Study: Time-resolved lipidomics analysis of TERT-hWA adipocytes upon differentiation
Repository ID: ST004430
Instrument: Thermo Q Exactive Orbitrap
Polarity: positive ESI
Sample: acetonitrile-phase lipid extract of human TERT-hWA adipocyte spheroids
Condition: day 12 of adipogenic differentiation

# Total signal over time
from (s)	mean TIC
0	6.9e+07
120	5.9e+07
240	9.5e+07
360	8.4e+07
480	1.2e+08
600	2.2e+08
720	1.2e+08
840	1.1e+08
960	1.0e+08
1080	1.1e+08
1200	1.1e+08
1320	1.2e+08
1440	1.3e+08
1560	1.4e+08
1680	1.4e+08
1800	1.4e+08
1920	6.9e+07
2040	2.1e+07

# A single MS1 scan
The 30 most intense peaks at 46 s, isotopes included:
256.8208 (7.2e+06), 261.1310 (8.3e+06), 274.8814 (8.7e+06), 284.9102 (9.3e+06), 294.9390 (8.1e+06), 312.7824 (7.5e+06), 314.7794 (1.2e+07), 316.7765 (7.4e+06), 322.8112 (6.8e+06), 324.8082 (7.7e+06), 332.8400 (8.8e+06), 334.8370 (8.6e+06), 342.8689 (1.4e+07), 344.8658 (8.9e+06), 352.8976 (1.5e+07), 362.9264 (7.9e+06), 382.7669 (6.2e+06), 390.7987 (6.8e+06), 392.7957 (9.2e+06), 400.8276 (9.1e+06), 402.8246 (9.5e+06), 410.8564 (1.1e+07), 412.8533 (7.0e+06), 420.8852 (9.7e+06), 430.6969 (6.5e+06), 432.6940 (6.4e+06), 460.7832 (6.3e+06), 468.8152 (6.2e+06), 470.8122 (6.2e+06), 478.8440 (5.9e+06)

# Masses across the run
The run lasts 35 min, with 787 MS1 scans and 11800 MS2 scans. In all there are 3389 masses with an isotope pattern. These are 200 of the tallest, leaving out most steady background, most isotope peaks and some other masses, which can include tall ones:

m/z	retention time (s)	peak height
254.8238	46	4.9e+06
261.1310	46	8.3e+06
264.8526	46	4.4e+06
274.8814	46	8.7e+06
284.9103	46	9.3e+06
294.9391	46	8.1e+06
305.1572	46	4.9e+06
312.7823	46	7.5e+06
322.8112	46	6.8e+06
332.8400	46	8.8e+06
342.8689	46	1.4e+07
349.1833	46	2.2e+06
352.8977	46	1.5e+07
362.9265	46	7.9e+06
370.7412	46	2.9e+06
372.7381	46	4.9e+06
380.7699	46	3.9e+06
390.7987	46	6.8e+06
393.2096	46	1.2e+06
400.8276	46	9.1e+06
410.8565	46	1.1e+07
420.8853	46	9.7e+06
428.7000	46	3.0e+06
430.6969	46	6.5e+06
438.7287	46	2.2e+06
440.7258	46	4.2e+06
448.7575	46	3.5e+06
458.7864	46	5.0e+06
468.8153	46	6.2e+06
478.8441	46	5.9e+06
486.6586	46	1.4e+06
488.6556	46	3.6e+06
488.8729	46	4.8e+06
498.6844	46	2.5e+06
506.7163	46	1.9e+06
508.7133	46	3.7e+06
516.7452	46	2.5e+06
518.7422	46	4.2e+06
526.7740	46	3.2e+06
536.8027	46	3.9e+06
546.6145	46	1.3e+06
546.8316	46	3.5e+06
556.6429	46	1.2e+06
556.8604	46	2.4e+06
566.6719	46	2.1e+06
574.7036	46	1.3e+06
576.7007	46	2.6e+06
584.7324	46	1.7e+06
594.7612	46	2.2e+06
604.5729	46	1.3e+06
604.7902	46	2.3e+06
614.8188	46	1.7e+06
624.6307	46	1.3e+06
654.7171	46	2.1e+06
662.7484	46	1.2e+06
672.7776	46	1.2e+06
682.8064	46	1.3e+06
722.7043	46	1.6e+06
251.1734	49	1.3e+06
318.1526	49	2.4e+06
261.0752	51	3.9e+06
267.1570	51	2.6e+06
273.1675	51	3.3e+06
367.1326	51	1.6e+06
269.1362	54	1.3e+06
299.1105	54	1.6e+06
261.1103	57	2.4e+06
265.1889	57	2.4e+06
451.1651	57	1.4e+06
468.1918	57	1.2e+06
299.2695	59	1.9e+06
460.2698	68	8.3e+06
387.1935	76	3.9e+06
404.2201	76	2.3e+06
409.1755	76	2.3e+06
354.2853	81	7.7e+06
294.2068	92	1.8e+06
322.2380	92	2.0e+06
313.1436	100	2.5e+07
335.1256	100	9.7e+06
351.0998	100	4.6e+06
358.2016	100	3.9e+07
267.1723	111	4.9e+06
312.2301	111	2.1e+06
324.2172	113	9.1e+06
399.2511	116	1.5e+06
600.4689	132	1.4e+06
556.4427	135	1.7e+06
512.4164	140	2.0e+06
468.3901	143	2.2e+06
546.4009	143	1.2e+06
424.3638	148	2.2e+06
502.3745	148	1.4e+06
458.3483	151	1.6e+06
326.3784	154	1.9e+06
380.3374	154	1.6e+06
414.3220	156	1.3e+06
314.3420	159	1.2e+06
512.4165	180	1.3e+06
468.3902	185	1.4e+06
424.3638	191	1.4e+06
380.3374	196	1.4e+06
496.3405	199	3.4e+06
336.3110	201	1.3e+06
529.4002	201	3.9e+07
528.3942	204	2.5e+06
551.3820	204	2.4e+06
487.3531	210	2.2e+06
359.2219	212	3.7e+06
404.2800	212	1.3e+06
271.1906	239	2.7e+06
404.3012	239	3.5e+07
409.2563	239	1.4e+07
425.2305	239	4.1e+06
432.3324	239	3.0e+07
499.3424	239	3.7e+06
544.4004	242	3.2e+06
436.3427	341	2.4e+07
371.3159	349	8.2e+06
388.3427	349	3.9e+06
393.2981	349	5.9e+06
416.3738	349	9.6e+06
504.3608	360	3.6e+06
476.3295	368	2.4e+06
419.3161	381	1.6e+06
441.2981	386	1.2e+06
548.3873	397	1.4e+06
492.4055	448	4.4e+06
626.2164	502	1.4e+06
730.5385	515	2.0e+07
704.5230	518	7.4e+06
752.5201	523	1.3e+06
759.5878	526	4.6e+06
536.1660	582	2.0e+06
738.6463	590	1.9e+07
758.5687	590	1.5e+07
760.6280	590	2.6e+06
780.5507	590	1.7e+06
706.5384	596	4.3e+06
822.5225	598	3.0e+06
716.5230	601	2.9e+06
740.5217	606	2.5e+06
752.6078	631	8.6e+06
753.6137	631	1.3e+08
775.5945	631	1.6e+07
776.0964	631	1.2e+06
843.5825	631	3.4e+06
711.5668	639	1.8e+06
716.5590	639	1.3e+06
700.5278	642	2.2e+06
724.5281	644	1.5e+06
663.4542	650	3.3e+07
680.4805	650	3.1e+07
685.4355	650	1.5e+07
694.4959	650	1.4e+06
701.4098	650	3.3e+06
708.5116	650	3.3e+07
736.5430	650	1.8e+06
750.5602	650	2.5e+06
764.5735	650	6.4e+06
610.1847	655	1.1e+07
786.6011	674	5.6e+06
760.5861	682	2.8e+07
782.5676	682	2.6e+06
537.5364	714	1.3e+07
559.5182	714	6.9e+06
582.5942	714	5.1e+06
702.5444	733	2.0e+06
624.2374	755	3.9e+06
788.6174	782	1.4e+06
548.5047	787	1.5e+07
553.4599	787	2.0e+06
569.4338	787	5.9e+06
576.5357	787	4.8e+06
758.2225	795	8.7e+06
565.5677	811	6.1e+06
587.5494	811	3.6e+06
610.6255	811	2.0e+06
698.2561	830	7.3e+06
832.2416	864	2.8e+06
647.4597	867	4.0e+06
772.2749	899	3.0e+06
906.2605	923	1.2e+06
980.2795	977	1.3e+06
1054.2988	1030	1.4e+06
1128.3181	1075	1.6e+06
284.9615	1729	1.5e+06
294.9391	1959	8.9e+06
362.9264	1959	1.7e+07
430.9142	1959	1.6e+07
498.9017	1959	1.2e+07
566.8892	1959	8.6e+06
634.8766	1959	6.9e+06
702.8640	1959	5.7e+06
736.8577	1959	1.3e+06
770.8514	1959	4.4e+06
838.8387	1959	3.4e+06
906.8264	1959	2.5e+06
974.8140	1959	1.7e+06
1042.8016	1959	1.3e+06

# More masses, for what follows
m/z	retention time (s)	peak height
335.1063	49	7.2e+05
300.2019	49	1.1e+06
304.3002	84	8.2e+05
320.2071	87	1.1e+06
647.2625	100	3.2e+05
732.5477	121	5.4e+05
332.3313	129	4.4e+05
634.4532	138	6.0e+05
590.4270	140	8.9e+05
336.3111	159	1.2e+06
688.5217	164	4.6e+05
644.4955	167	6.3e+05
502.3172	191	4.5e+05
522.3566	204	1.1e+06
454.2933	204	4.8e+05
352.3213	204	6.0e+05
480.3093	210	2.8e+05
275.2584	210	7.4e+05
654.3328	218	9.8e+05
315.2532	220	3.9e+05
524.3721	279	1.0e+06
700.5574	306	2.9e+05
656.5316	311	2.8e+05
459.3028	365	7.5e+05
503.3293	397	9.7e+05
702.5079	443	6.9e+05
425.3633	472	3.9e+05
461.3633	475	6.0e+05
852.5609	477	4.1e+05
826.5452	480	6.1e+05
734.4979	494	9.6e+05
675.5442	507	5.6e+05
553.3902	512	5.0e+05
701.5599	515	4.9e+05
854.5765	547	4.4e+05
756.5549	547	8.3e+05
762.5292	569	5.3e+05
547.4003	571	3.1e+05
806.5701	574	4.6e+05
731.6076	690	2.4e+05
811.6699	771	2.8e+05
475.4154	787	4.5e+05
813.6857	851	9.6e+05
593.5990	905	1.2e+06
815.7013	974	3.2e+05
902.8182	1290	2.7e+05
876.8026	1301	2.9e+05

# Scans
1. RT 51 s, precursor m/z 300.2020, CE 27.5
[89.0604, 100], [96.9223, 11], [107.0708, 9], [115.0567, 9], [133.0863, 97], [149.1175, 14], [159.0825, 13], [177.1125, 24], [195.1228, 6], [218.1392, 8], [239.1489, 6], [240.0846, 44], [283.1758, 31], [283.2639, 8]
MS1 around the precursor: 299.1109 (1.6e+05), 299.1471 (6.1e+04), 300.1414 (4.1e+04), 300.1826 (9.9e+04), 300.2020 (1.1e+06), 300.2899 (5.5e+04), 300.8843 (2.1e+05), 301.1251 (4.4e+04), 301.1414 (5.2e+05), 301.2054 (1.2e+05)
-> Likely Hexaethylene glycol, OCCOCCOCCOCCOCCOCCO (C12H26O7, [M+NH4]+). (p = 0.89).
Ranked candidates for C12H26O7 [M+NH4]+: 89% Hexaethylene glycol, OCCOCCOCCOCCOCCOCCO | 11% not listed
Annotated peaks: 89.0604 C4H9O2+ (*CCOCCO) | 107.0708 C4H11O3+ (*OCCOCCO) | 133.0863 C6H13O3+ (*CCOCCOCCO) | 149.1175 C7H17O3+ | 195.1228 C8H19O5+ (*OCCOCCOCCOCCO) | 218.1392 C10H20NO4+ | 239.1489 C10H23O6+ (*OCCOCCOCCOCCOCCO) | 283.1758 C12H27O7+ (loss of NH3)

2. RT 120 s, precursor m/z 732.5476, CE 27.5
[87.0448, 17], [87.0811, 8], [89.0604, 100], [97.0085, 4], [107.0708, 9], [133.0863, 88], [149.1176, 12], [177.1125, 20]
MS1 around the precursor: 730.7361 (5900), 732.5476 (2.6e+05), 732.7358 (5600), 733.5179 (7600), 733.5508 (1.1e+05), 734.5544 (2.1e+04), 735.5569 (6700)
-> [M+NH4]+ of C36H74O13; a weak lead is CCCCCCCCCCCCOCCOCCOCCOCCOCCOCCOCCOCCOCCOCCOCCOCCO or something close to it. (p = 0.50). Likely class: Organooxygen compounds.
Annotated peaks: 87.0448 C4H7O2+ | 87.0811 C5H11O+ | 89.0604 C4H9O2+ | 107.0708 C4H11O3+ | 133.0863 C6H13O3+ | 149.1176 C7H17O3+ | 177.1125 C8H17O4+

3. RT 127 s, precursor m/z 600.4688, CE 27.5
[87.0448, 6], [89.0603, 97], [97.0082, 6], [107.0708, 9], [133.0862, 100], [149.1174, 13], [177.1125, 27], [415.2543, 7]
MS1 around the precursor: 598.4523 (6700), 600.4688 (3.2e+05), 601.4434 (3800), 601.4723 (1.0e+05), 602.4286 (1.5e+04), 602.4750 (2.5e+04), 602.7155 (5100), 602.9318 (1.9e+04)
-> Likely Polidocanol, CCCCCCCCCCCCOCCOCCOCCOCCOCCOCCOCCOCCOCCO or a close isomer (C30H62O10, [M+NH4]+). (p = 0.85). Likely class: Organooxygen compounds.
Annotated peaks: 87.0448 C4H7O2+ | 89.0603 C4H9O2+ | 107.0708 C4H11O3+ | 133.0862 C6H13O3+ | 149.1174 C7H17O3+ | 177.1125 C8H17O4+ | 415.2543 C18H39O10+

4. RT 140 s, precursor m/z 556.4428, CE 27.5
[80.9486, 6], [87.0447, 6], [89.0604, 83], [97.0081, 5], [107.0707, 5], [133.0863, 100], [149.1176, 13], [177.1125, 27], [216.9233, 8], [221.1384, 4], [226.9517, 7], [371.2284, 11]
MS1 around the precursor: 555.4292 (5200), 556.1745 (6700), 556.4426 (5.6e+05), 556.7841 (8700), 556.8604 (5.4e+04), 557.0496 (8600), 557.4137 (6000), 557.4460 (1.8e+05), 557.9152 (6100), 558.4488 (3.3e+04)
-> [M+NH4]+ of C28H58O9; a weak lead is Octaethylene glycol monododecyl ether, CCCCCCCCCCCCOCCOCCOCCOCCOCCOCCOCCOCCO or something close to it. (p = 0.69).
Annotated peaks: 87.0447 C4H7O2+ | 89.0604 C4H9O2+ | 107.0707 C4H11O3+ | 133.0863 C6H13O3+ | 149.1176 C7H17O3+ | 177.1125 C8H17O4+ | 221.1384 C10H21O5+ | 371.2284 C16H35O9+

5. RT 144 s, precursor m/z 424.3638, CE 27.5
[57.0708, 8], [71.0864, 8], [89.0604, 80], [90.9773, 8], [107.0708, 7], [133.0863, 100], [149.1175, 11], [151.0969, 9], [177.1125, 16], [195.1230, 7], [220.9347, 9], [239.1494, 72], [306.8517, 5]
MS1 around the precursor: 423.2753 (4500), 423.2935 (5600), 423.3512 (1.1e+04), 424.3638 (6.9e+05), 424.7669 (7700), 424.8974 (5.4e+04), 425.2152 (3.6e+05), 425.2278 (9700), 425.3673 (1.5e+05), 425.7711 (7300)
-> Likely Laureth-5, CCCCCCCCCCCCOCCOCCOCCOCCOCCO or a close isomer (C22H46O6, [M+NH4]+). (p = 0.77). Likely class: Organooxygen compounds.
Ranked candidates for C22H46O6 [M+NH4]+: 48% Laureth-5, CCCCCCCCCCCCOCCOCCOCCOCCOCCO | 17% CCCCCCCCCCC(C)OCCOCCOCCOCCOCCO | 9% CCCCCCCCCC(CC)OCCOCCOCCOCCOCCO | 4% CCCCCCCC(CCCC)OCCOCCOCCOCCOCCO | 22% not listed
Annotated peaks: 57.0708 C4H9+ | 71.0864 C5H11+ | 107.0708 C4H11O3+ | 149.1175 C7H17O3+ | 151.0969 C6H15O4+ | 195.1230 C8H19O5+ | 239.1494 C10H23O6+

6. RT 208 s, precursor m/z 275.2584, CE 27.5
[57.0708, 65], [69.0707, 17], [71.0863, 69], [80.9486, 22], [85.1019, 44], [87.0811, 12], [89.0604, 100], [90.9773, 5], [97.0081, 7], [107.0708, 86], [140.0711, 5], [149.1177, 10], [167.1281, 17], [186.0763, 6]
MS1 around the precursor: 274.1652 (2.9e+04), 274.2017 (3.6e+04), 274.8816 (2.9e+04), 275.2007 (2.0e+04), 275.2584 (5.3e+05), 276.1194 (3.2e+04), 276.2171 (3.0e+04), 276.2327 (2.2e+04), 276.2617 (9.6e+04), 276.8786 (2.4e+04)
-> Likely 2-(2-dodecoxyethoxy)ethanol, CCCCCCCCCCCCOCCOCCO or a close isomer (C16H34O3, [M+H]+). (p = 0.75).
Annotated peaks: 57.0708 C4H9+ | 69.0707 C5H9+ | 71.0863 C5H11+ | 85.1019 C6H13+ | 87.0811 C5H11O+ | 107.0708 C4H11O3+ | 149.1177 C7H17O3+

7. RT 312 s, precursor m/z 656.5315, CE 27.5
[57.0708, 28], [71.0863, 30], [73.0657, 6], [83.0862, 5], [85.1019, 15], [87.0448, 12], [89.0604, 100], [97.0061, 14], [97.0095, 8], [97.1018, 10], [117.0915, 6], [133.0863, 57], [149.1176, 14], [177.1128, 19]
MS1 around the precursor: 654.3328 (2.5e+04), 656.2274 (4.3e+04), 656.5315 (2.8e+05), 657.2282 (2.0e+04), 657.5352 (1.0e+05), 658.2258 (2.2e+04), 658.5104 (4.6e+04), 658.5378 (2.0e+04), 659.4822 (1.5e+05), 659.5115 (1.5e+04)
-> [M+NH4]+ of C34H70O10; a weak lead is CCCCCCCCCCCCCCCCOCCOCCOCCOCCOCCOCCOCCOCCOCCO or something close to it. (p = 0.70).
Annotated peaks: 57.0708 C4H9+ | 71.0863 C5H11+ | 73.0657 C4H9O+ | 83.0862 C6H11+ | 85.1019 C6H13+ | 87.0448 C4H7O2+ | 97.1018 C7H13+ | 117.0915 C6H13O2+ | 149.1176 C7H17O3+

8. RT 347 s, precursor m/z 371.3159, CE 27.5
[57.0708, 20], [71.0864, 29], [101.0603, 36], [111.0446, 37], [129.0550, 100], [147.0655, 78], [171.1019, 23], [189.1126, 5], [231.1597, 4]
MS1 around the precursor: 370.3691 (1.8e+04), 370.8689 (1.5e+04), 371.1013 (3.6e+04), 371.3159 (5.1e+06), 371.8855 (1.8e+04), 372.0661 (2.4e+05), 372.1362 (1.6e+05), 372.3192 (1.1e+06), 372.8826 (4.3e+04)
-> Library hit: Di(2-ethylhexyl) adipate; C22H42O4; [M+H]+; CCCCC(CC)COC(=O)CCCCC(=O)OCC(CC)CCCC.
Annotated peaks: 57.0708 C4H9+ (*CCCC) | 71.0864 C5H11+ | 101.0603 C5H9O2+ | 111.0446 C6H7O2+ | 129.0550 C6H9O3+ | 147.0655 C6H11O4+

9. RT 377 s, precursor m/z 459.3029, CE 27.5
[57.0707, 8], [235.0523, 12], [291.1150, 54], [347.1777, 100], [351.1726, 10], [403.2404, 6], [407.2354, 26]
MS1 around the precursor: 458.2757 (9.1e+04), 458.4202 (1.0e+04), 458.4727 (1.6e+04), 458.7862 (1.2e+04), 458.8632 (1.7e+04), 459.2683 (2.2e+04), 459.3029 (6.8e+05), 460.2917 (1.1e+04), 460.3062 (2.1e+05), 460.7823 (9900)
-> [M+H]+ of C28H43O3P; best candidate, uncertain: bis(2,4-ditert-butylphenyl) hydrogen phosphite, CC(C)(C)c1ccc(OP(O)Oc2ccc(C(C)(C)C)cc2C(C)(C)C)c(C(C)(C)C)c1. (p = 0.60).
Ranked candidates for C28H43O3P [M+H]+: 60% bis(2,4-ditert-butylphenyl) hydrogen phosphite, CC(C)(C)c1ccc(OP(O)Oc2ccc(C(C)(C)C)cc2C(C)(C)C)c(C(C)(C)C)c1 | 40% not listed
Annotated peaks: 57.0707 C4H9+ | 235.0523 C12H12O3P+ | 291.1150 C16H20O3P+ | 347.1777 C20H28O3P+ | 403.2404 C24H36O3P+ (loss of C4H8)

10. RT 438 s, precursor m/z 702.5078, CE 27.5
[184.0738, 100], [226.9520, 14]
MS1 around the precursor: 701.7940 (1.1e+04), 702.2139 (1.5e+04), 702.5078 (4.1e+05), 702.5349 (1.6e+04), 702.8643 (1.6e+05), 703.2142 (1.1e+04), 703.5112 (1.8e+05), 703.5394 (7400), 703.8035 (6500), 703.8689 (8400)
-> phosphatidylcholine; PC 30:2; C38H72NO8P; [M+H]+.
Annotated peaks: 184.0738 C5H15NO4P+

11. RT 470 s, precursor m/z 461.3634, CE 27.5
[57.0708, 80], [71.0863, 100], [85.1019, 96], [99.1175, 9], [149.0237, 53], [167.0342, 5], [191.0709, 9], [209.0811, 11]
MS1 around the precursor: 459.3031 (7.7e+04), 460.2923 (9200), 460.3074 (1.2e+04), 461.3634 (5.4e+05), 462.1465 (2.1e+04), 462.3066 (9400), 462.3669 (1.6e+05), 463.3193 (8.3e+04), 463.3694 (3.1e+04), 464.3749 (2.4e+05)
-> [M+H]+ of C29H48O4; a weak lead is CC(C)CCCCCCCCOC(=O)c1ccccc1C(=O)OCCCCCCCC(C)C or something close to it. (p = 0.51).
Ranked candidates for C29H48O4 [M+H]+: 16% CC(C)CCCCCCCCOC(=O)c1ccccc1C(=O)OCCCCCCCC(C)C | 8% 1-O-decyl 2-O-undecyl benzene-1,2-dicarboxylate, CCCCCCCCCCCOC(=O)c1ccccc1C(=O)OCCCCCCCCCC | 5% CC(C)CCCCCCCCCCOC(=O)c1ccccc1C(=O)OCCCCCC(C)C | 4% 1-O-decyl 2-O-(9-methyldecyl) benzene-1,2-dicarboxylate, CCCCCCCCCCOC(=O)c1ccccc1C(=O)OCCCCCCCCC(C)C | 3% 2-O-(8-methylnonyl) 1-O-undecyl benzene-1,2-dicarboxylate, CCCCCCCCCCCOC(=O)c1ccccc1C(=O)OCCCCCCCC(C)C | 64% not listed
Annotated peaks: 57.0708 C4H9+ | 71.0863 C5H11+ | 85.1019 C6H13+ | 99.1175 C7H15+ | 149.0237 C8H5O3+ | 167.0342 C8H7O4+ | 191.0709 C11H11O3+ | 209.0811 C11H13O4+

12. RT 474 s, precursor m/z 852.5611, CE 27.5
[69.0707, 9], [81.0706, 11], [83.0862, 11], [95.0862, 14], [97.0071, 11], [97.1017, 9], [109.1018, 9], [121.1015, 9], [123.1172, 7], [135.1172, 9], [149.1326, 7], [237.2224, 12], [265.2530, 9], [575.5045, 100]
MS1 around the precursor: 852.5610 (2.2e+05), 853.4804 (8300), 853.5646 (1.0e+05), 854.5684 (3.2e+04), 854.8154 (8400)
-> Lipid: PI 34:2 (C43H79O13P, [M+NH4]+).
Annotated peaks: 69.0707 C5H9+ | 81.0706 C6H9+ | 83.0862 C6H11+ | 95.0862 C7H11+ | 97.1017 C7H13+ | 109.1018 C8H13+ | 121.1015 C9H13+ | 123.1172 C9H15+ | 135.1172 C10H15+ | 149.1326 C11H17+ | 237.2224 C16H29O+ | 265.2530 C18H33O+ | 575.5045 C37H67O4+

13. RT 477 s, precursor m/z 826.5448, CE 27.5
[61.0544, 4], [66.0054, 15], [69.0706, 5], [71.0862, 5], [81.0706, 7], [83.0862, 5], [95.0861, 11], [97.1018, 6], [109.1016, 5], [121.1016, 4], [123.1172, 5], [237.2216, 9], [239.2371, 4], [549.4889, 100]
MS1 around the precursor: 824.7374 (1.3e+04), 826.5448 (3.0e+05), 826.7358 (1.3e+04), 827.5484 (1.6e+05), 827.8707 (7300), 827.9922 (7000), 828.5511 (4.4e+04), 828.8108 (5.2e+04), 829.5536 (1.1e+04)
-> Lipid: PI 32:1 (C41H77O13P, [M+NH4]+).
Annotated peaks: 69.0706 C5H9+ | 71.0862 C5H11+ | 81.0706 C6H9+ | 83.0862 C6H11+ | 95.0861 C7H11+ | 97.1018 C7H13+ | 109.1016 C8H13+ | 121.1016 C9H13+ | 123.1172 C9H15+ | 237.2216 C16H29O+ | 239.2371 C16H31O+ | 549.4889 C35H65O4+

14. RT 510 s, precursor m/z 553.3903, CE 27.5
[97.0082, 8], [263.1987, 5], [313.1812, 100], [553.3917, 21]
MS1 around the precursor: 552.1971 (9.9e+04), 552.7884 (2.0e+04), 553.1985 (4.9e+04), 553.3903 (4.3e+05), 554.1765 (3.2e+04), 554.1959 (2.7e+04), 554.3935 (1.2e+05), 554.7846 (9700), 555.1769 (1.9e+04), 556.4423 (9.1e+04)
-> Likely CCCCCCCCCCCCOC(=O)CCSCCC(=O)OCCCCCCC(O)CCCCC or a close isomer (C30H58O5S, [M+Na]+). (p = 0.81). Likely class: Carboxylic acids and derivatives. Another ion of the same compound would help confirm this.
Annotated peaks: 97.0082 C3H6NaS+ | 263.1987 C15H28NaO2+ | 313.1812 C15H30NaO3S+ | 553.3917 precursor

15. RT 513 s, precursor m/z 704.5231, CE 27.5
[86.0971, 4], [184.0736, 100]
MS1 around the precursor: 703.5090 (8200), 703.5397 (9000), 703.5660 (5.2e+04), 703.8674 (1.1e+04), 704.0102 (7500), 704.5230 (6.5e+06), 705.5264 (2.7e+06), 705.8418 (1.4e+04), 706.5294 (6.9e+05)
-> [M+H]+ of PC 30:1, C38H74NO8P. (p = 0.99).
Annotated peaks: 86.0971 C5H12N+ | 184.0736 C5H15NO4P+

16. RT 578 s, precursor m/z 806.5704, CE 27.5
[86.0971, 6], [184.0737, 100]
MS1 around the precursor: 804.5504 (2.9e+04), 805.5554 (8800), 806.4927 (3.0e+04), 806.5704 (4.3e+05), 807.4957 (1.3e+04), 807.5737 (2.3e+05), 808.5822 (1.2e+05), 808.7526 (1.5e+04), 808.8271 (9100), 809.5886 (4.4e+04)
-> Lipid: PC 38:6 (C46H80NO8P, [M+H]+).
Annotated peaks: 86.0971 C5H12N+ | 184.0737 C5H15NO4P+

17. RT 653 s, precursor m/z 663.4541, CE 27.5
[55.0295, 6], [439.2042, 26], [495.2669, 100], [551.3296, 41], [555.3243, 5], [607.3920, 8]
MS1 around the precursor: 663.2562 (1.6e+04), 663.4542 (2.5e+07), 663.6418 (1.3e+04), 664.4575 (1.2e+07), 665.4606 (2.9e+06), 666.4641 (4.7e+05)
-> C42H63O4P, seen as [M+H]+. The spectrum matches Tris(2,4-di-tert-butylphenyl)phosphate, CC(C)(C)c1ccc(OP(=O)(Oc2ccc(C(C)(C)C)cc2C(C)(C)C)Oc2ccc(C(C)(C)C)cc2C(C)(C)C)c(C(C)(C)C)c1 (MSI level 2).
Annotated peaks: 439.2042 C26H32O4P+ | 495.2669 C30H40O4P+ | 551.3296 C34H48O4P+ | 607.3920 C38H56O4P+ (loss of C4H8)

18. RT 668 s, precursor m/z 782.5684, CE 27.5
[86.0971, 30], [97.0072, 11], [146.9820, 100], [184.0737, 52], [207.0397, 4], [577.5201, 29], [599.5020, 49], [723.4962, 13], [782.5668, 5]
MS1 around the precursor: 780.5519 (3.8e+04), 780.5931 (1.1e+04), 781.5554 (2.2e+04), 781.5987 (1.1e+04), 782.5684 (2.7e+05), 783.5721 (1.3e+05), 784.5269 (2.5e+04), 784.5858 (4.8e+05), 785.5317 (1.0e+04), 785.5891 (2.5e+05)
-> [M+Na]+ of PC 34:1, C42H82NO8P. (p = 0.94).
Annotated peaks: 86.0971 C5H12N+ | 146.9820 C2H5NaO4P+ | 207.0397 C5H13NaO5P+ | 577.5201 C37H69O4+ | 599.5020 C37H68NaO4+ | 723.4962 C39H73NaO8P+ (loss of C3H9N) | 782.5668 precursor

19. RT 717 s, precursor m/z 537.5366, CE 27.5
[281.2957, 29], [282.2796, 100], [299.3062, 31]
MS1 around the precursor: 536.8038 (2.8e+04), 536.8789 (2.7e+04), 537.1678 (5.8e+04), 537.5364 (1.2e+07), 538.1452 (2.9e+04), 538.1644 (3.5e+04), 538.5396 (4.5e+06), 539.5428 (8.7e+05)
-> Likely N-[2-(hexadecanoylamino)ethyl]hexadecanamide, CCCCCCCCCCCCCCCC(=O)NCCNC(=O)CCCCCCCCCCCCCCC or a close isomer (C34H68N2O2, [M+H]+). (p = 0.73).
Annotated peaks: 281.2957 C18H37N2+ | 282.2796 C18H36NO+ | 299.3062 C18H39N2O+

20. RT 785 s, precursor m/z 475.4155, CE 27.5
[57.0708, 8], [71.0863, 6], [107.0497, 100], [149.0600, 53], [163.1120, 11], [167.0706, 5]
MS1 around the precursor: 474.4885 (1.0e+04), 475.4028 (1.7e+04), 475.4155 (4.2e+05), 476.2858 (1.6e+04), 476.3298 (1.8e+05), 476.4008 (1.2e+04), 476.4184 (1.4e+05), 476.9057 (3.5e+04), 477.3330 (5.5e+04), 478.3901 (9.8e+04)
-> Likely octadecyl 3-(3-tert-butyl-4-hydroxyphenyl)propanoate, CCCCCCCCCCCCCCCCCCOC(=O)CCc1ccc(O)c(C(C)(C)C)c1 or a close isomer (C31H54O3, [M+H]+). (p = 0.71).
Annotated peaks: 57.0708 C4H9+ | 71.0863 C5H11+ | 107.0497 C7H7O+ | 149.0600 C9H9O2+ | 163.1120 C11H15O+ | 167.0706 C9H11O3+

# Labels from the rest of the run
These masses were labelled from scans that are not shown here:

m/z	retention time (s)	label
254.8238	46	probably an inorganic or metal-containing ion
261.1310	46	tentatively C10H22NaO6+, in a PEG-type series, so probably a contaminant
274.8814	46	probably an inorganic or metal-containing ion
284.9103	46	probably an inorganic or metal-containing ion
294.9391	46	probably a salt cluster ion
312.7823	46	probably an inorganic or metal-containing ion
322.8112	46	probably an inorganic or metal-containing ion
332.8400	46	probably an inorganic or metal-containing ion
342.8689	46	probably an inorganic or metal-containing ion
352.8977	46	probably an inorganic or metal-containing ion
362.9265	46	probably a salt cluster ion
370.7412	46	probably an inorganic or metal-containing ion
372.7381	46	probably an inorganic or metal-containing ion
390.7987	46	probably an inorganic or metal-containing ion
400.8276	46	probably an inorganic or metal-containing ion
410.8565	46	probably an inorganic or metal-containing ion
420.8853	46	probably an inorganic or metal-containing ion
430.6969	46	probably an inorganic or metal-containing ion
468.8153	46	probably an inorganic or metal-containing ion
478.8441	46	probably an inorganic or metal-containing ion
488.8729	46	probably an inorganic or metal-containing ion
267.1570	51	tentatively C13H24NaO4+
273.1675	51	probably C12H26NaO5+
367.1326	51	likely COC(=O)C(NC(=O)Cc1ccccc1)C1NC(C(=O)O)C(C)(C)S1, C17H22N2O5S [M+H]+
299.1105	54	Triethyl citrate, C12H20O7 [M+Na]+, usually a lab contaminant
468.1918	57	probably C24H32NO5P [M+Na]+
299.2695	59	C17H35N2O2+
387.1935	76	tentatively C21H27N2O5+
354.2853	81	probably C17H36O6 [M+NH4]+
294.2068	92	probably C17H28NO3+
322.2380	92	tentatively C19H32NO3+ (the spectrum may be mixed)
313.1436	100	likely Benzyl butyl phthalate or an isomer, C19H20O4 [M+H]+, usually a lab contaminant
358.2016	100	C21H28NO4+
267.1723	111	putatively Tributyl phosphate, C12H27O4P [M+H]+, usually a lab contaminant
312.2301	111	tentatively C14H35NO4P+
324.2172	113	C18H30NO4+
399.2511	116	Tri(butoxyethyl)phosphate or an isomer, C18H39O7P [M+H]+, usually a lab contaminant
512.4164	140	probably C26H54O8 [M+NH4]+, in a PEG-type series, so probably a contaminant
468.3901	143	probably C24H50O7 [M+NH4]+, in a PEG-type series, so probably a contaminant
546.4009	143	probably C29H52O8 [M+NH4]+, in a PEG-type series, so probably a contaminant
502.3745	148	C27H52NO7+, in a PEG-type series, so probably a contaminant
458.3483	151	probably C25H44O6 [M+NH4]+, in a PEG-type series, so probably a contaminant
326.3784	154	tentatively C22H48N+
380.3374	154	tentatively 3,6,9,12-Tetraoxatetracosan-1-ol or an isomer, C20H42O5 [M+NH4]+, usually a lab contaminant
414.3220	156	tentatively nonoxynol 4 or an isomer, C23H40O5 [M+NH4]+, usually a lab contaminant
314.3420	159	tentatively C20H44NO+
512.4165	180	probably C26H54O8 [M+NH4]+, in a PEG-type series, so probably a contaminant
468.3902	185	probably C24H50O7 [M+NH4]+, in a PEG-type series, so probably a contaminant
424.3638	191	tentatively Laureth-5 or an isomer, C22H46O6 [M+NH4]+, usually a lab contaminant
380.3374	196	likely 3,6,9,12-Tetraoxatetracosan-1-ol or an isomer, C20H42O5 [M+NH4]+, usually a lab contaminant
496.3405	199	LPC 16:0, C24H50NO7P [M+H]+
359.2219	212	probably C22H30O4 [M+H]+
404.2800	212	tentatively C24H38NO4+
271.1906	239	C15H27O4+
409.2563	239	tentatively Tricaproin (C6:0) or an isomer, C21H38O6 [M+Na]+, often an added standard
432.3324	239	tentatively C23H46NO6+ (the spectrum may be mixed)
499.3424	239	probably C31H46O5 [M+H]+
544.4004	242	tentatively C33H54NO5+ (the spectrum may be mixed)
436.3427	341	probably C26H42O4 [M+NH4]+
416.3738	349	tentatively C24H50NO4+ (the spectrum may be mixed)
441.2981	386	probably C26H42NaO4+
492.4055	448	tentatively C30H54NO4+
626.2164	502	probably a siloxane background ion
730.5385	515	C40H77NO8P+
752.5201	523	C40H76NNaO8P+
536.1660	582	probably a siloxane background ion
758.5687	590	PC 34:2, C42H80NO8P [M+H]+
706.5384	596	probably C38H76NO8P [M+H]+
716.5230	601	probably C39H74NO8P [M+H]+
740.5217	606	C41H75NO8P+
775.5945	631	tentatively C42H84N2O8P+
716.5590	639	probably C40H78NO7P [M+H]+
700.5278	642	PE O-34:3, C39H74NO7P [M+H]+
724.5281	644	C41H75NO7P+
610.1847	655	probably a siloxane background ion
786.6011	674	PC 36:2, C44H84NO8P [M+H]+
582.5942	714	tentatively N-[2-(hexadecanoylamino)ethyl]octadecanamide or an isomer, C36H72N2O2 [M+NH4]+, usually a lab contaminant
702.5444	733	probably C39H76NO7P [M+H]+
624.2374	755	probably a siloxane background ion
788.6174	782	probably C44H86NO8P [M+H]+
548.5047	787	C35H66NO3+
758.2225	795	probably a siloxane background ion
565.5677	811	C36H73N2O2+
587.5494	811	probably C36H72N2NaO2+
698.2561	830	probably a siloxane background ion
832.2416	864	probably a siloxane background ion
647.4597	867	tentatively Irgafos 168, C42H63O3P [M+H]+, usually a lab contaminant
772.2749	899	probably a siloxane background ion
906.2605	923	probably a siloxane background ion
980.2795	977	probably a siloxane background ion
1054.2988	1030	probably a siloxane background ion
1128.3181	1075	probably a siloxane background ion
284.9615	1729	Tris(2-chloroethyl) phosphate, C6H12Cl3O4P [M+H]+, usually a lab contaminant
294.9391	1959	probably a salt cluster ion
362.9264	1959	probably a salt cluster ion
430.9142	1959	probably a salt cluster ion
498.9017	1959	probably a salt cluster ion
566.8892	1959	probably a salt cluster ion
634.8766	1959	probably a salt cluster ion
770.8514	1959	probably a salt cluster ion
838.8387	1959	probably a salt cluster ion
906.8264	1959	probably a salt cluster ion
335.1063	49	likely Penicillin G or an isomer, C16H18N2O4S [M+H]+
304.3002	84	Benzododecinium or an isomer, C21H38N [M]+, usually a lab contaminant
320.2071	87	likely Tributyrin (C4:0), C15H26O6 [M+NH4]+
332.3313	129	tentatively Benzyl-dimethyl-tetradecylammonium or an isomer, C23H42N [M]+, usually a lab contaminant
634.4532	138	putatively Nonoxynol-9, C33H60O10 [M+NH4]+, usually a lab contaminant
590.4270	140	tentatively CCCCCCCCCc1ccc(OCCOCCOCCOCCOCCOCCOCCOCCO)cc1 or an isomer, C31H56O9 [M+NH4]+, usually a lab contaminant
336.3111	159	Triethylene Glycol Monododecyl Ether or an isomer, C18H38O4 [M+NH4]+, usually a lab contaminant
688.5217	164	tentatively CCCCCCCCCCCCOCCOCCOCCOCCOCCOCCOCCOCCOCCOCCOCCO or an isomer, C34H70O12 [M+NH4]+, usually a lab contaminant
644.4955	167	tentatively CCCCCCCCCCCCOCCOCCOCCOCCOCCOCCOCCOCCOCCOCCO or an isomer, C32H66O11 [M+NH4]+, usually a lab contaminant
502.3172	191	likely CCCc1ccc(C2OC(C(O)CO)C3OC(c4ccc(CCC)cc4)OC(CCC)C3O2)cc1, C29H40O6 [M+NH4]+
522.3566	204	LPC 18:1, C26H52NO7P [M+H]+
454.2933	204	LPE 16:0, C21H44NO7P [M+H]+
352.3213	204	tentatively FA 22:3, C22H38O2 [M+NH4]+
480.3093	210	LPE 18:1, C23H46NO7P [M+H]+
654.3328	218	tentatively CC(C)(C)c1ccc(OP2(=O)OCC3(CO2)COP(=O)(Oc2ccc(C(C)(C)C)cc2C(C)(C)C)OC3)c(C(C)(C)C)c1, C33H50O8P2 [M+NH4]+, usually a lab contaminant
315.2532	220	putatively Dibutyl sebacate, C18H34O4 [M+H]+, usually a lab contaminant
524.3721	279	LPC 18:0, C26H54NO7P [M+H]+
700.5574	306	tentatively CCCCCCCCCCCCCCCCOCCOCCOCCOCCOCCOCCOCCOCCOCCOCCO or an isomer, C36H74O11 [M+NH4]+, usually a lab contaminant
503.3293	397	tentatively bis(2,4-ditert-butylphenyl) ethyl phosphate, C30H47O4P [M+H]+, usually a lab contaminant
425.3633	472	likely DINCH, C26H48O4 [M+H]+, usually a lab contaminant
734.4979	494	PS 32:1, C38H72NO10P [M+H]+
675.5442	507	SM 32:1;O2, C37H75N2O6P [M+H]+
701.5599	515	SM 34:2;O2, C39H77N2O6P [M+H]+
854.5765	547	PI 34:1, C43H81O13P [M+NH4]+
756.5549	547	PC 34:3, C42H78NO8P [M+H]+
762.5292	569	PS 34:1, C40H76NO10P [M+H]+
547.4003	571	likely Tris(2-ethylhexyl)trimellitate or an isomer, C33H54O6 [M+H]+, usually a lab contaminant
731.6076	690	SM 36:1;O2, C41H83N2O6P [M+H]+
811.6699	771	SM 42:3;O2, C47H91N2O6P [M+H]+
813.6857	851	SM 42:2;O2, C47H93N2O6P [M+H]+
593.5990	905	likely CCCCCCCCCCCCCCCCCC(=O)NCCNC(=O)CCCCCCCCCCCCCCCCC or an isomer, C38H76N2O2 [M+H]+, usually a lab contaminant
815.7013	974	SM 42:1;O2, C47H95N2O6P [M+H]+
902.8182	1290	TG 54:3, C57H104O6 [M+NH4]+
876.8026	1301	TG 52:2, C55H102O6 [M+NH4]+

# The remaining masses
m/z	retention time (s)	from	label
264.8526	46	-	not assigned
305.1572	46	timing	probably [M+Na]+ of the molecule that gives 300.2019 (likely Hexaethylene glycol), usually a lab contaminant
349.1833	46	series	probably an ethoxylated polymer, in a series with steps of C2H4O
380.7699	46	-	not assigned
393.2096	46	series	probably an ethoxylated polymer, in a series with steps of C2H4O
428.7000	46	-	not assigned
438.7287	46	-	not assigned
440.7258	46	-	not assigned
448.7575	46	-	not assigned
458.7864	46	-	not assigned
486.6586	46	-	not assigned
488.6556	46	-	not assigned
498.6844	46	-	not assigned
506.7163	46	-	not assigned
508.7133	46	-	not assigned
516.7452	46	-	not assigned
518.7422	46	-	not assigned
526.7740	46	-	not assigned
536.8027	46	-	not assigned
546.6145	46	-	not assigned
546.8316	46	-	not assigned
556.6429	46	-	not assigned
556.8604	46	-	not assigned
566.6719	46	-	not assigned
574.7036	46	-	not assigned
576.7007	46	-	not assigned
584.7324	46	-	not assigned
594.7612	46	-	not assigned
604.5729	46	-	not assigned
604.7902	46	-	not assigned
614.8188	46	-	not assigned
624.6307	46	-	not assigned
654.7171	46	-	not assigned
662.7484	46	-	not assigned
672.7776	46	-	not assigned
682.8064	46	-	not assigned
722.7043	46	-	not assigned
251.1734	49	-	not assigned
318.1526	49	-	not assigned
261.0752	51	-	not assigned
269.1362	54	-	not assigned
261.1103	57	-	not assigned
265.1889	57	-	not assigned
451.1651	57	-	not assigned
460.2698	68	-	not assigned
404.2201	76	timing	probably [M+NH4]+ of the molecule that gives 387.1935 (tentatively C21H26N2O5)
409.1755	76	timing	probably [M+Na]+ of the molecule that gives 387.1935 (tentatively C21H26N2O5)
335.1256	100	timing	probably [M+Na]+ of the molecule that gives 313.1436 (likely Benzyl butyl phthalate or an isomer), usually a lab contaminant
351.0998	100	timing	probably [M+K]+ of the molecule that gives 313.1436 (likely Benzyl butyl phthalate or an isomer), usually a lab contaminant
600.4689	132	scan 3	likely Polidocanol or an isomer, C30H62O10 [M+NH4]+, usually a lab contaminant
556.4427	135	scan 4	tentatively Octaethylene glycol monododecyl ether or an isomer, C28H58O9 [M+NH4]+, usually a lab contaminant
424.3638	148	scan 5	likely Laureth-5 or an isomer, C22H46O6 [M+NH4]+, usually a lab contaminant
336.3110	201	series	probably an ethoxylated polymer, in a series with steps of C2H4O
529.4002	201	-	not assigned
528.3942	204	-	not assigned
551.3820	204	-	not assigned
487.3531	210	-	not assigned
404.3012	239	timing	probably [M+NH4]+ of the molecule that gives 409.2563 (tentatively Tricaproin (C6:0) or an isomer), often an added standard
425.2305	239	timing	probably [M+K]+ of the molecule that gives 409.2563 (tentatively Tricaproin (C6:0) or an isomer), often an added standard
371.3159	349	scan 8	putatively Di(2-ethylhexyl) adipate, C22H42O4 [M+H]+, usually a lab contaminant
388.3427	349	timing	probably [M+NH4]+ of the molecule that gives 371.3159 (putatively Di(2-ethylhexyl) adipate), usually a lab contaminant
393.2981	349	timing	probably [M+Na]+ of the molecule that gives 371.3159 (putatively Di(2-ethylhexyl) adipate), usually a lab contaminant
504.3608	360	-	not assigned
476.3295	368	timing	probably [M+NH4]+ of the molecule that gives 459.3028 (C28H43O3P), usually a lab contaminant
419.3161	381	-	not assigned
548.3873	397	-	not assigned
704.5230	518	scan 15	PC 30:1, C38H74NO8P [M+H]+
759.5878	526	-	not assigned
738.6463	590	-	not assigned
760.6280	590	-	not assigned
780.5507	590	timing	probably [M+Na]+ of the molecule that gives 758.5687 (PC 34:2)
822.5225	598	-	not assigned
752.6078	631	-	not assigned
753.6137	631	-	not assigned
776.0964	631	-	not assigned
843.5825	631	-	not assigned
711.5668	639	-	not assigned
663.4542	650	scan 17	putatively Tris(2,4-di-tert-butylphenyl)phosphate, C42H63O4P [M+H]+, usually a lab contaminant
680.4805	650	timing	probably [M+NH4]+ of the molecule that gives 663.4542 (putatively Tris(2,4-di-tert-butylphenyl)phosphate), usually a lab contaminant
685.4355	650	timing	probably [M+Na]+ of the molecule that gives 663.4542 (putatively Tris(2,4-di-tert-butylphenyl)phosphate), usually a lab contaminant
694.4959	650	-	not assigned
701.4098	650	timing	probably [M+K]+ of the molecule that gives 663.4542 (putatively Tris(2,4-di-tert-butylphenyl)phosphate), usually a lab contaminant
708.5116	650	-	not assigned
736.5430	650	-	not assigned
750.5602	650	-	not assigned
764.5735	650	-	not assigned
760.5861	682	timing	probably [M+H]+ of the molecule that gives 782.5676 (PC 34:1)
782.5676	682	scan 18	PC 34:1, C42H82NO8P [M+Na]+
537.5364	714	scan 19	likely N-[2-(hexadecanoylamino)ethyl]hexadecanamide or an isomer, C34H68N2O2 [M+H]+, usually a lab contaminant
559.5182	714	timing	probably [M+Na]+ of the molecule that gives 537.5364 (likely N-[2-(hexadecanoylamino)ethyl]hexadecanamide or an isomer), usually a lab contaminant
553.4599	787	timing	probably [M+Na]+ of the molecule that gives 548.5047 (C35H62O3)
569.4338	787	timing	probably [M+K]+ of the molecule that gives 548.5047 (C35H62O3)
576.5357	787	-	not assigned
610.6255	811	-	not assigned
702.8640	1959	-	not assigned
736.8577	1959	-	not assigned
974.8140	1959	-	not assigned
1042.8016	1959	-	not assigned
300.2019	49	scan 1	likely Hexaethylene glycol, C12H26O7 [M+NH4]+, usually a lab contaminant
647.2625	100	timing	probably [2M+Na]+ of the molecule that gives 313.1436 (likely Benzyl butyl phthalate or an isomer), usually a lab contaminant
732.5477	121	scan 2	tentatively CCCCCCCCCCCCOCCOCCOCCOCCOCCOCCOCCOCCOCCOCCOCCOCCO or an isomer, C36H74O13 [M+NH4]+, usually a lab contaminant
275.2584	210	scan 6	likely 2-(2-dodecoxyethoxy)ethanol or an isomer, C16H34O3 [M+H]+, usually a lab contaminant
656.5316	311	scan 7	tentatively CCCCCCCCCCCCCCCCOCCOCCOCCOCCOCCOCCOCCOCCOCCO or an isomer, C34H70O10 [M+NH4]+, usually a lab contaminant
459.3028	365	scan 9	tentatively bis(2,4-ditert-butylphenyl) hydrogen phosphite, C28H43O3P [M+H]+, usually a lab contaminant
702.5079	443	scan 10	PC 30:2, C38H72NO8P [M+H]+
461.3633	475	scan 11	tentatively CC(C)CCCCCCCCOC(=O)c1ccccc1C(=O)OCCCCCCCC(C)C or an isomer, C29H48O4 [M+H]+, usually a lab contaminant
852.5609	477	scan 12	PI 34:2, C43H79O13P [M+NH4]+
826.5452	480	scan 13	PI 32:1, C41H77O13P [M+NH4]+
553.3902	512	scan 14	likely CCCCCCCCCCCCOC(=O)CCSCCC(=O)OCCCCCCC(O)CCCCC or an isomer, C30H58O5S [M+Na]+, usually a lab contaminant
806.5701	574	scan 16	PC 38:6, C46H80NO8P [M+H]+
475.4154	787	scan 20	likely octadecyl 3-(3-tert-butyl-4-hydroxyphenyl)propanoate or an isomer, C31H54O3 [M+H]+, usually a lab contaminant

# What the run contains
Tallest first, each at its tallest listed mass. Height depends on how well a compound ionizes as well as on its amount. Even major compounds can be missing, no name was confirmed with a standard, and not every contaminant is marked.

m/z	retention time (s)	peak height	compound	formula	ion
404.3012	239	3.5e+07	tentatively Tricaproin (C6:0) or an isomer, often an added standard	C21H38O6	probably [M+NH4]+
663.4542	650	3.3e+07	putatively Tris(2,4-di-tert-butylphenyl)phosphate, usually a lab contaminant	C42H63O4P	[M+H]+
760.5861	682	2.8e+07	PC 34:1	C42H82NO8P	probably [M+H]+
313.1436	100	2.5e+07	likely Benzyl butyl phthalate or an isomer, usually a lab contaminant	C19H20O4	[M+H]+
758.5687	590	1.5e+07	PC 34:2	C42H80NO8P	[M+H]+
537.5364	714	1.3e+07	likely N-[2-(hexadecanoylamino)ethyl]hexadecanamide or an isomer, usually a lab contaminant	C34H68N2O2	[M+H]+
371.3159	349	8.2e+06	putatively Di(2-ethylhexyl) adipate, usually a lab contaminant	C22H42O4	[M+H]+
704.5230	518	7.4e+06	PC 30:1	C38H74NO8P	[M+H]+
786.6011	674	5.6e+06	PC 36:2	C44H84NO8P	[M+H]+
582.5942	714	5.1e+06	tentatively N-[2-(hexadecanoylamino)ethyl]octadecanamide or an isomer, usually a lab contaminant	C36H72N2O2	[M+NH4]+
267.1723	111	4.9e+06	putatively Tributyl phosphate, usually a lab contaminant	C12H27O4P	[M+H]+
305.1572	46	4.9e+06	likely Hexaethylene glycol, usually a lab contaminant	C12H26O7	probably [M+Na]+
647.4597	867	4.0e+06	tentatively Irgafos 168, usually a lab contaminant	C42H63O3P	[M+H]+
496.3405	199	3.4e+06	LPC 16:0	C24H50NO7P	[M+H]+
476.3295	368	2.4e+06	tentatively bis(2,4-ditert-butylphenyl) hydrogen phosphite, usually a lab contaminant	C28H43O3P	probably [M+NH4]+
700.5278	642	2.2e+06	PE O-34:3	C39H74NO7P	[M+H]+
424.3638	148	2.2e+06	likely Laureth-5 or an isomer, usually a lab contaminant	C22H46O6	[M+NH4]+
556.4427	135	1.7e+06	tentatively Octaethylene glycol monododecyl ether or an isomer, usually a lab contaminant	C28H58O9	[M+NH4]+
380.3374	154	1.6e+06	tentatively 3,6,9,12-Tetraoxatetracosan-1-ol or an isomer, usually a lab contaminant	C20H42O5	[M+NH4]+
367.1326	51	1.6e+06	likely COC(=O)C(NC(=O)Cc1ccccc1)C1NC(C(=O)O)C(C)(C)S1	C17H22N2O5S	[M+H]+
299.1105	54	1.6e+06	Triethyl citrate, usually a lab contaminant	C12H20O7	[M+Na]+
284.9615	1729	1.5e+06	Tris(2-chloroethyl) phosphate, usually a lab contaminant	C6H12Cl3O4P	[M+H]+
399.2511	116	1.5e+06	Tri(butoxyethyl)phosphate or an isomer, usually a lab contaminant	C18H39O7P	[M+H]+
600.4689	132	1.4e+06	likely Polidocanol or an isomer, usually a lab contaminant	C30H62O10	[M+NH4]+
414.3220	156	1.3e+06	tentatively nonoxynol 4 or an isomer, usually a lab contaminant	C23H40O5	[M+NH4]+
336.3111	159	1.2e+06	Triethylene Glycol Monododecyl Ether or an isomer, usually a lab contaminant	C18H38O4	[M+NH4]+
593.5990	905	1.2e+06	likely CCCCCCCCCCCCCCCCCC(=O)NCCNC(=O)CCCCCCCCCCCCCCCCC or an isomer, usually a lab contaminant	C38H76N2O2	[M+H]+
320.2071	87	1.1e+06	likely Tributyrin (C4:0)	C15H26O6	[M+NH4]+
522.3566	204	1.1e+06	LPC 18:1	C26H52NO7P	[M+H]+
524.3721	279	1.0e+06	LPC 18:0	C26H54NO7P	[M+H]+
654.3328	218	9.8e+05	tentatively CC(C)(C)c1ccc(OP2(=O)OCC3(CO2)COP(=O)(Oc2ccc(C(C)(C)C)cc2C(C)(C)C)OC3)c(C(C)(C)C)c1, usually a lab contaminant	C33H50O8P2	[M+NH4]+
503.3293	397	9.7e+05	tentatively bis(2,4-ditert-butylphenyl) ethyl phosphate, usually a lab contaminant	C30H47O4P	[M+H]+
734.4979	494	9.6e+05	PS 32:1	C38H72NO10P	[M+H]+
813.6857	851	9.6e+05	SM 42:2;O2	C47H93N2O6P	[M+H]+
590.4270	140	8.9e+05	tentatively CCCCCCCCCc1ccc(OCCOCCOCCOCCOCCOCCOCCOCCO)cc1 or an isomer, usually a lab contaminant	C31H56O9	[M+NH4]+
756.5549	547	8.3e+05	PC 34:3	C42H78NO8P	[M+H]+
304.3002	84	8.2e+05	Benzododecinium or an isomer, usually a lab contaminant	C21H38N	[M]+
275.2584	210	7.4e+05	likely 2-(2-dodecoxyethoxy)ethanol or an isomer, usually a lab contaminant	C16H34O3	[M+H]+
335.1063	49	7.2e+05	likely Penicillin G or an isomer	C16H18N2O4S	[M+H]+
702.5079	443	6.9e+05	PC 30:2	C38H72NO8P	[M+H]+
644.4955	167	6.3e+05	tentatively CCCCCCCCCCCCOCCOCCOCCOCCOCCOCCOCCOCCOCCOCCO or an isomer, usually a lab contaminant	C32H66O11	[M+NH4]+
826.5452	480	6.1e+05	PI 32:1	C41H77O13P	[M+NH4]+
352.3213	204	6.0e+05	tentatively FA 22:3	C22H38O2	[M+NH4]+
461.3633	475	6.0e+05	tentatively CC(C)CCCCCCCCOC(=O)c1ccccc1C(=O)OCCCCCCCC(C)C or an isomer, usually a lab contaminant	C29H48O4	[M+H]+
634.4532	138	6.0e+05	putatively Nonoxynol-9, usually a lab contaminant	C33H60O10	[M+NH4]+
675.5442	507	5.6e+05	SM 32:1;O2	C37H75N2O6P	[M+H]+
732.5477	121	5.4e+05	tentatively CCCCCCCCCCCCOCCOCCOCCOCCOCCOCCOCCOCCOCCOCCOCCOCCO or an isomer, usually a lab contaminant	C36H74O13	[M+NH4]+
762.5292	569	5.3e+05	PS 34:1	C40H76NO10P	[M+H]+
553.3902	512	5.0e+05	likely CCCCCCCCCCCCOC(=O)CCSCCC(=O)OCCCCCCC(O)CCCCC or an isomer, usually a lab contaminant	C30H58O5S	[M+Na]+
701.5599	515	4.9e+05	SM 34:2;O2	C39H77N2O6P	[M+H]+
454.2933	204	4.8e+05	LPE 16:0	C21H44NO7P	[M+H]+
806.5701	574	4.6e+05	PC 38:6	C46H80NO8P	[M+H]+
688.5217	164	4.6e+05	tentatively CCCCCCCCCCCCOCCOCCOCCOCCOCCOCCOCCOCCOCCOCCOCCO or an isomer, usually a lab contaminant	C34H70O12	[M+NH4]+
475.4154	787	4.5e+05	likely octadecyl 3-(3-tert-butyl-4-hydroxyphenyl)propanoate or an isomer, usually a lab contaminant	C31H54O3	[M+H]+
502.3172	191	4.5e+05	likely CCCc1ccc(C2OC(C(O)CO)C3OC(c4ccc(CCC)cc4)OC(CCC)C3O2)cc1	C29H40O6	[M+NH4]+
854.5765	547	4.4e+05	PI 34:1	C43H81O13P	[M+NH4]+
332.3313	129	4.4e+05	tentatively Benzyl-dimethyl-tetradecylammonium or an isomer, usually a lab contaminant	C23H42N	[M]+
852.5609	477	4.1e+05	PI 34:2	C43H79O13P	[M+NH4]+
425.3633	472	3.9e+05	likely DINCH, usually a lab contaminant	C26H48O4	[M+H]+
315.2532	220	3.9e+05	putatively Dibutyl sebacate, usually a lab contaminant	C18H34O4	[M+H]+
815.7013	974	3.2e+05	SM 42:1;O2	C47H95N2O6P	[M+H]+
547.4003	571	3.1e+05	likely Tris(2-ethylhexyl)trimellitate or an isomer, usually a lab contaminant	C33H54O6	[M+H]+
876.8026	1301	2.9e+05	TG 52:2	C55H102O6	[M+NH4]+
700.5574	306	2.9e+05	tentatively CCCCCCCCCCCCCCCCOCCOCCOCCOCCOCCOCCOCCOCCOCCOCCO or an isomer, usually a lab contaminant	C36H74O11	[M+NH4]+
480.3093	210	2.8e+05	LPE 18:1	C23H46NO7P	[M+H]+
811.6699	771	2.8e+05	SM 42:3;O2	C47H91N2O6P	[M+H]+
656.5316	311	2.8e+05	tentatively CCCCCCCCCCCCCCCCOCCOCCOCCOCCOCCOCCOCCOCCOCCO or an isomer, usually a lab contaminant	C34H70O10	[M+NH4]+
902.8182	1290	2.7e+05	TG 54:3	C57H104O6	[M+NH4]+
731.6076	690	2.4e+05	SM 36:1;O2	C41H83N2O6P	[M+H]+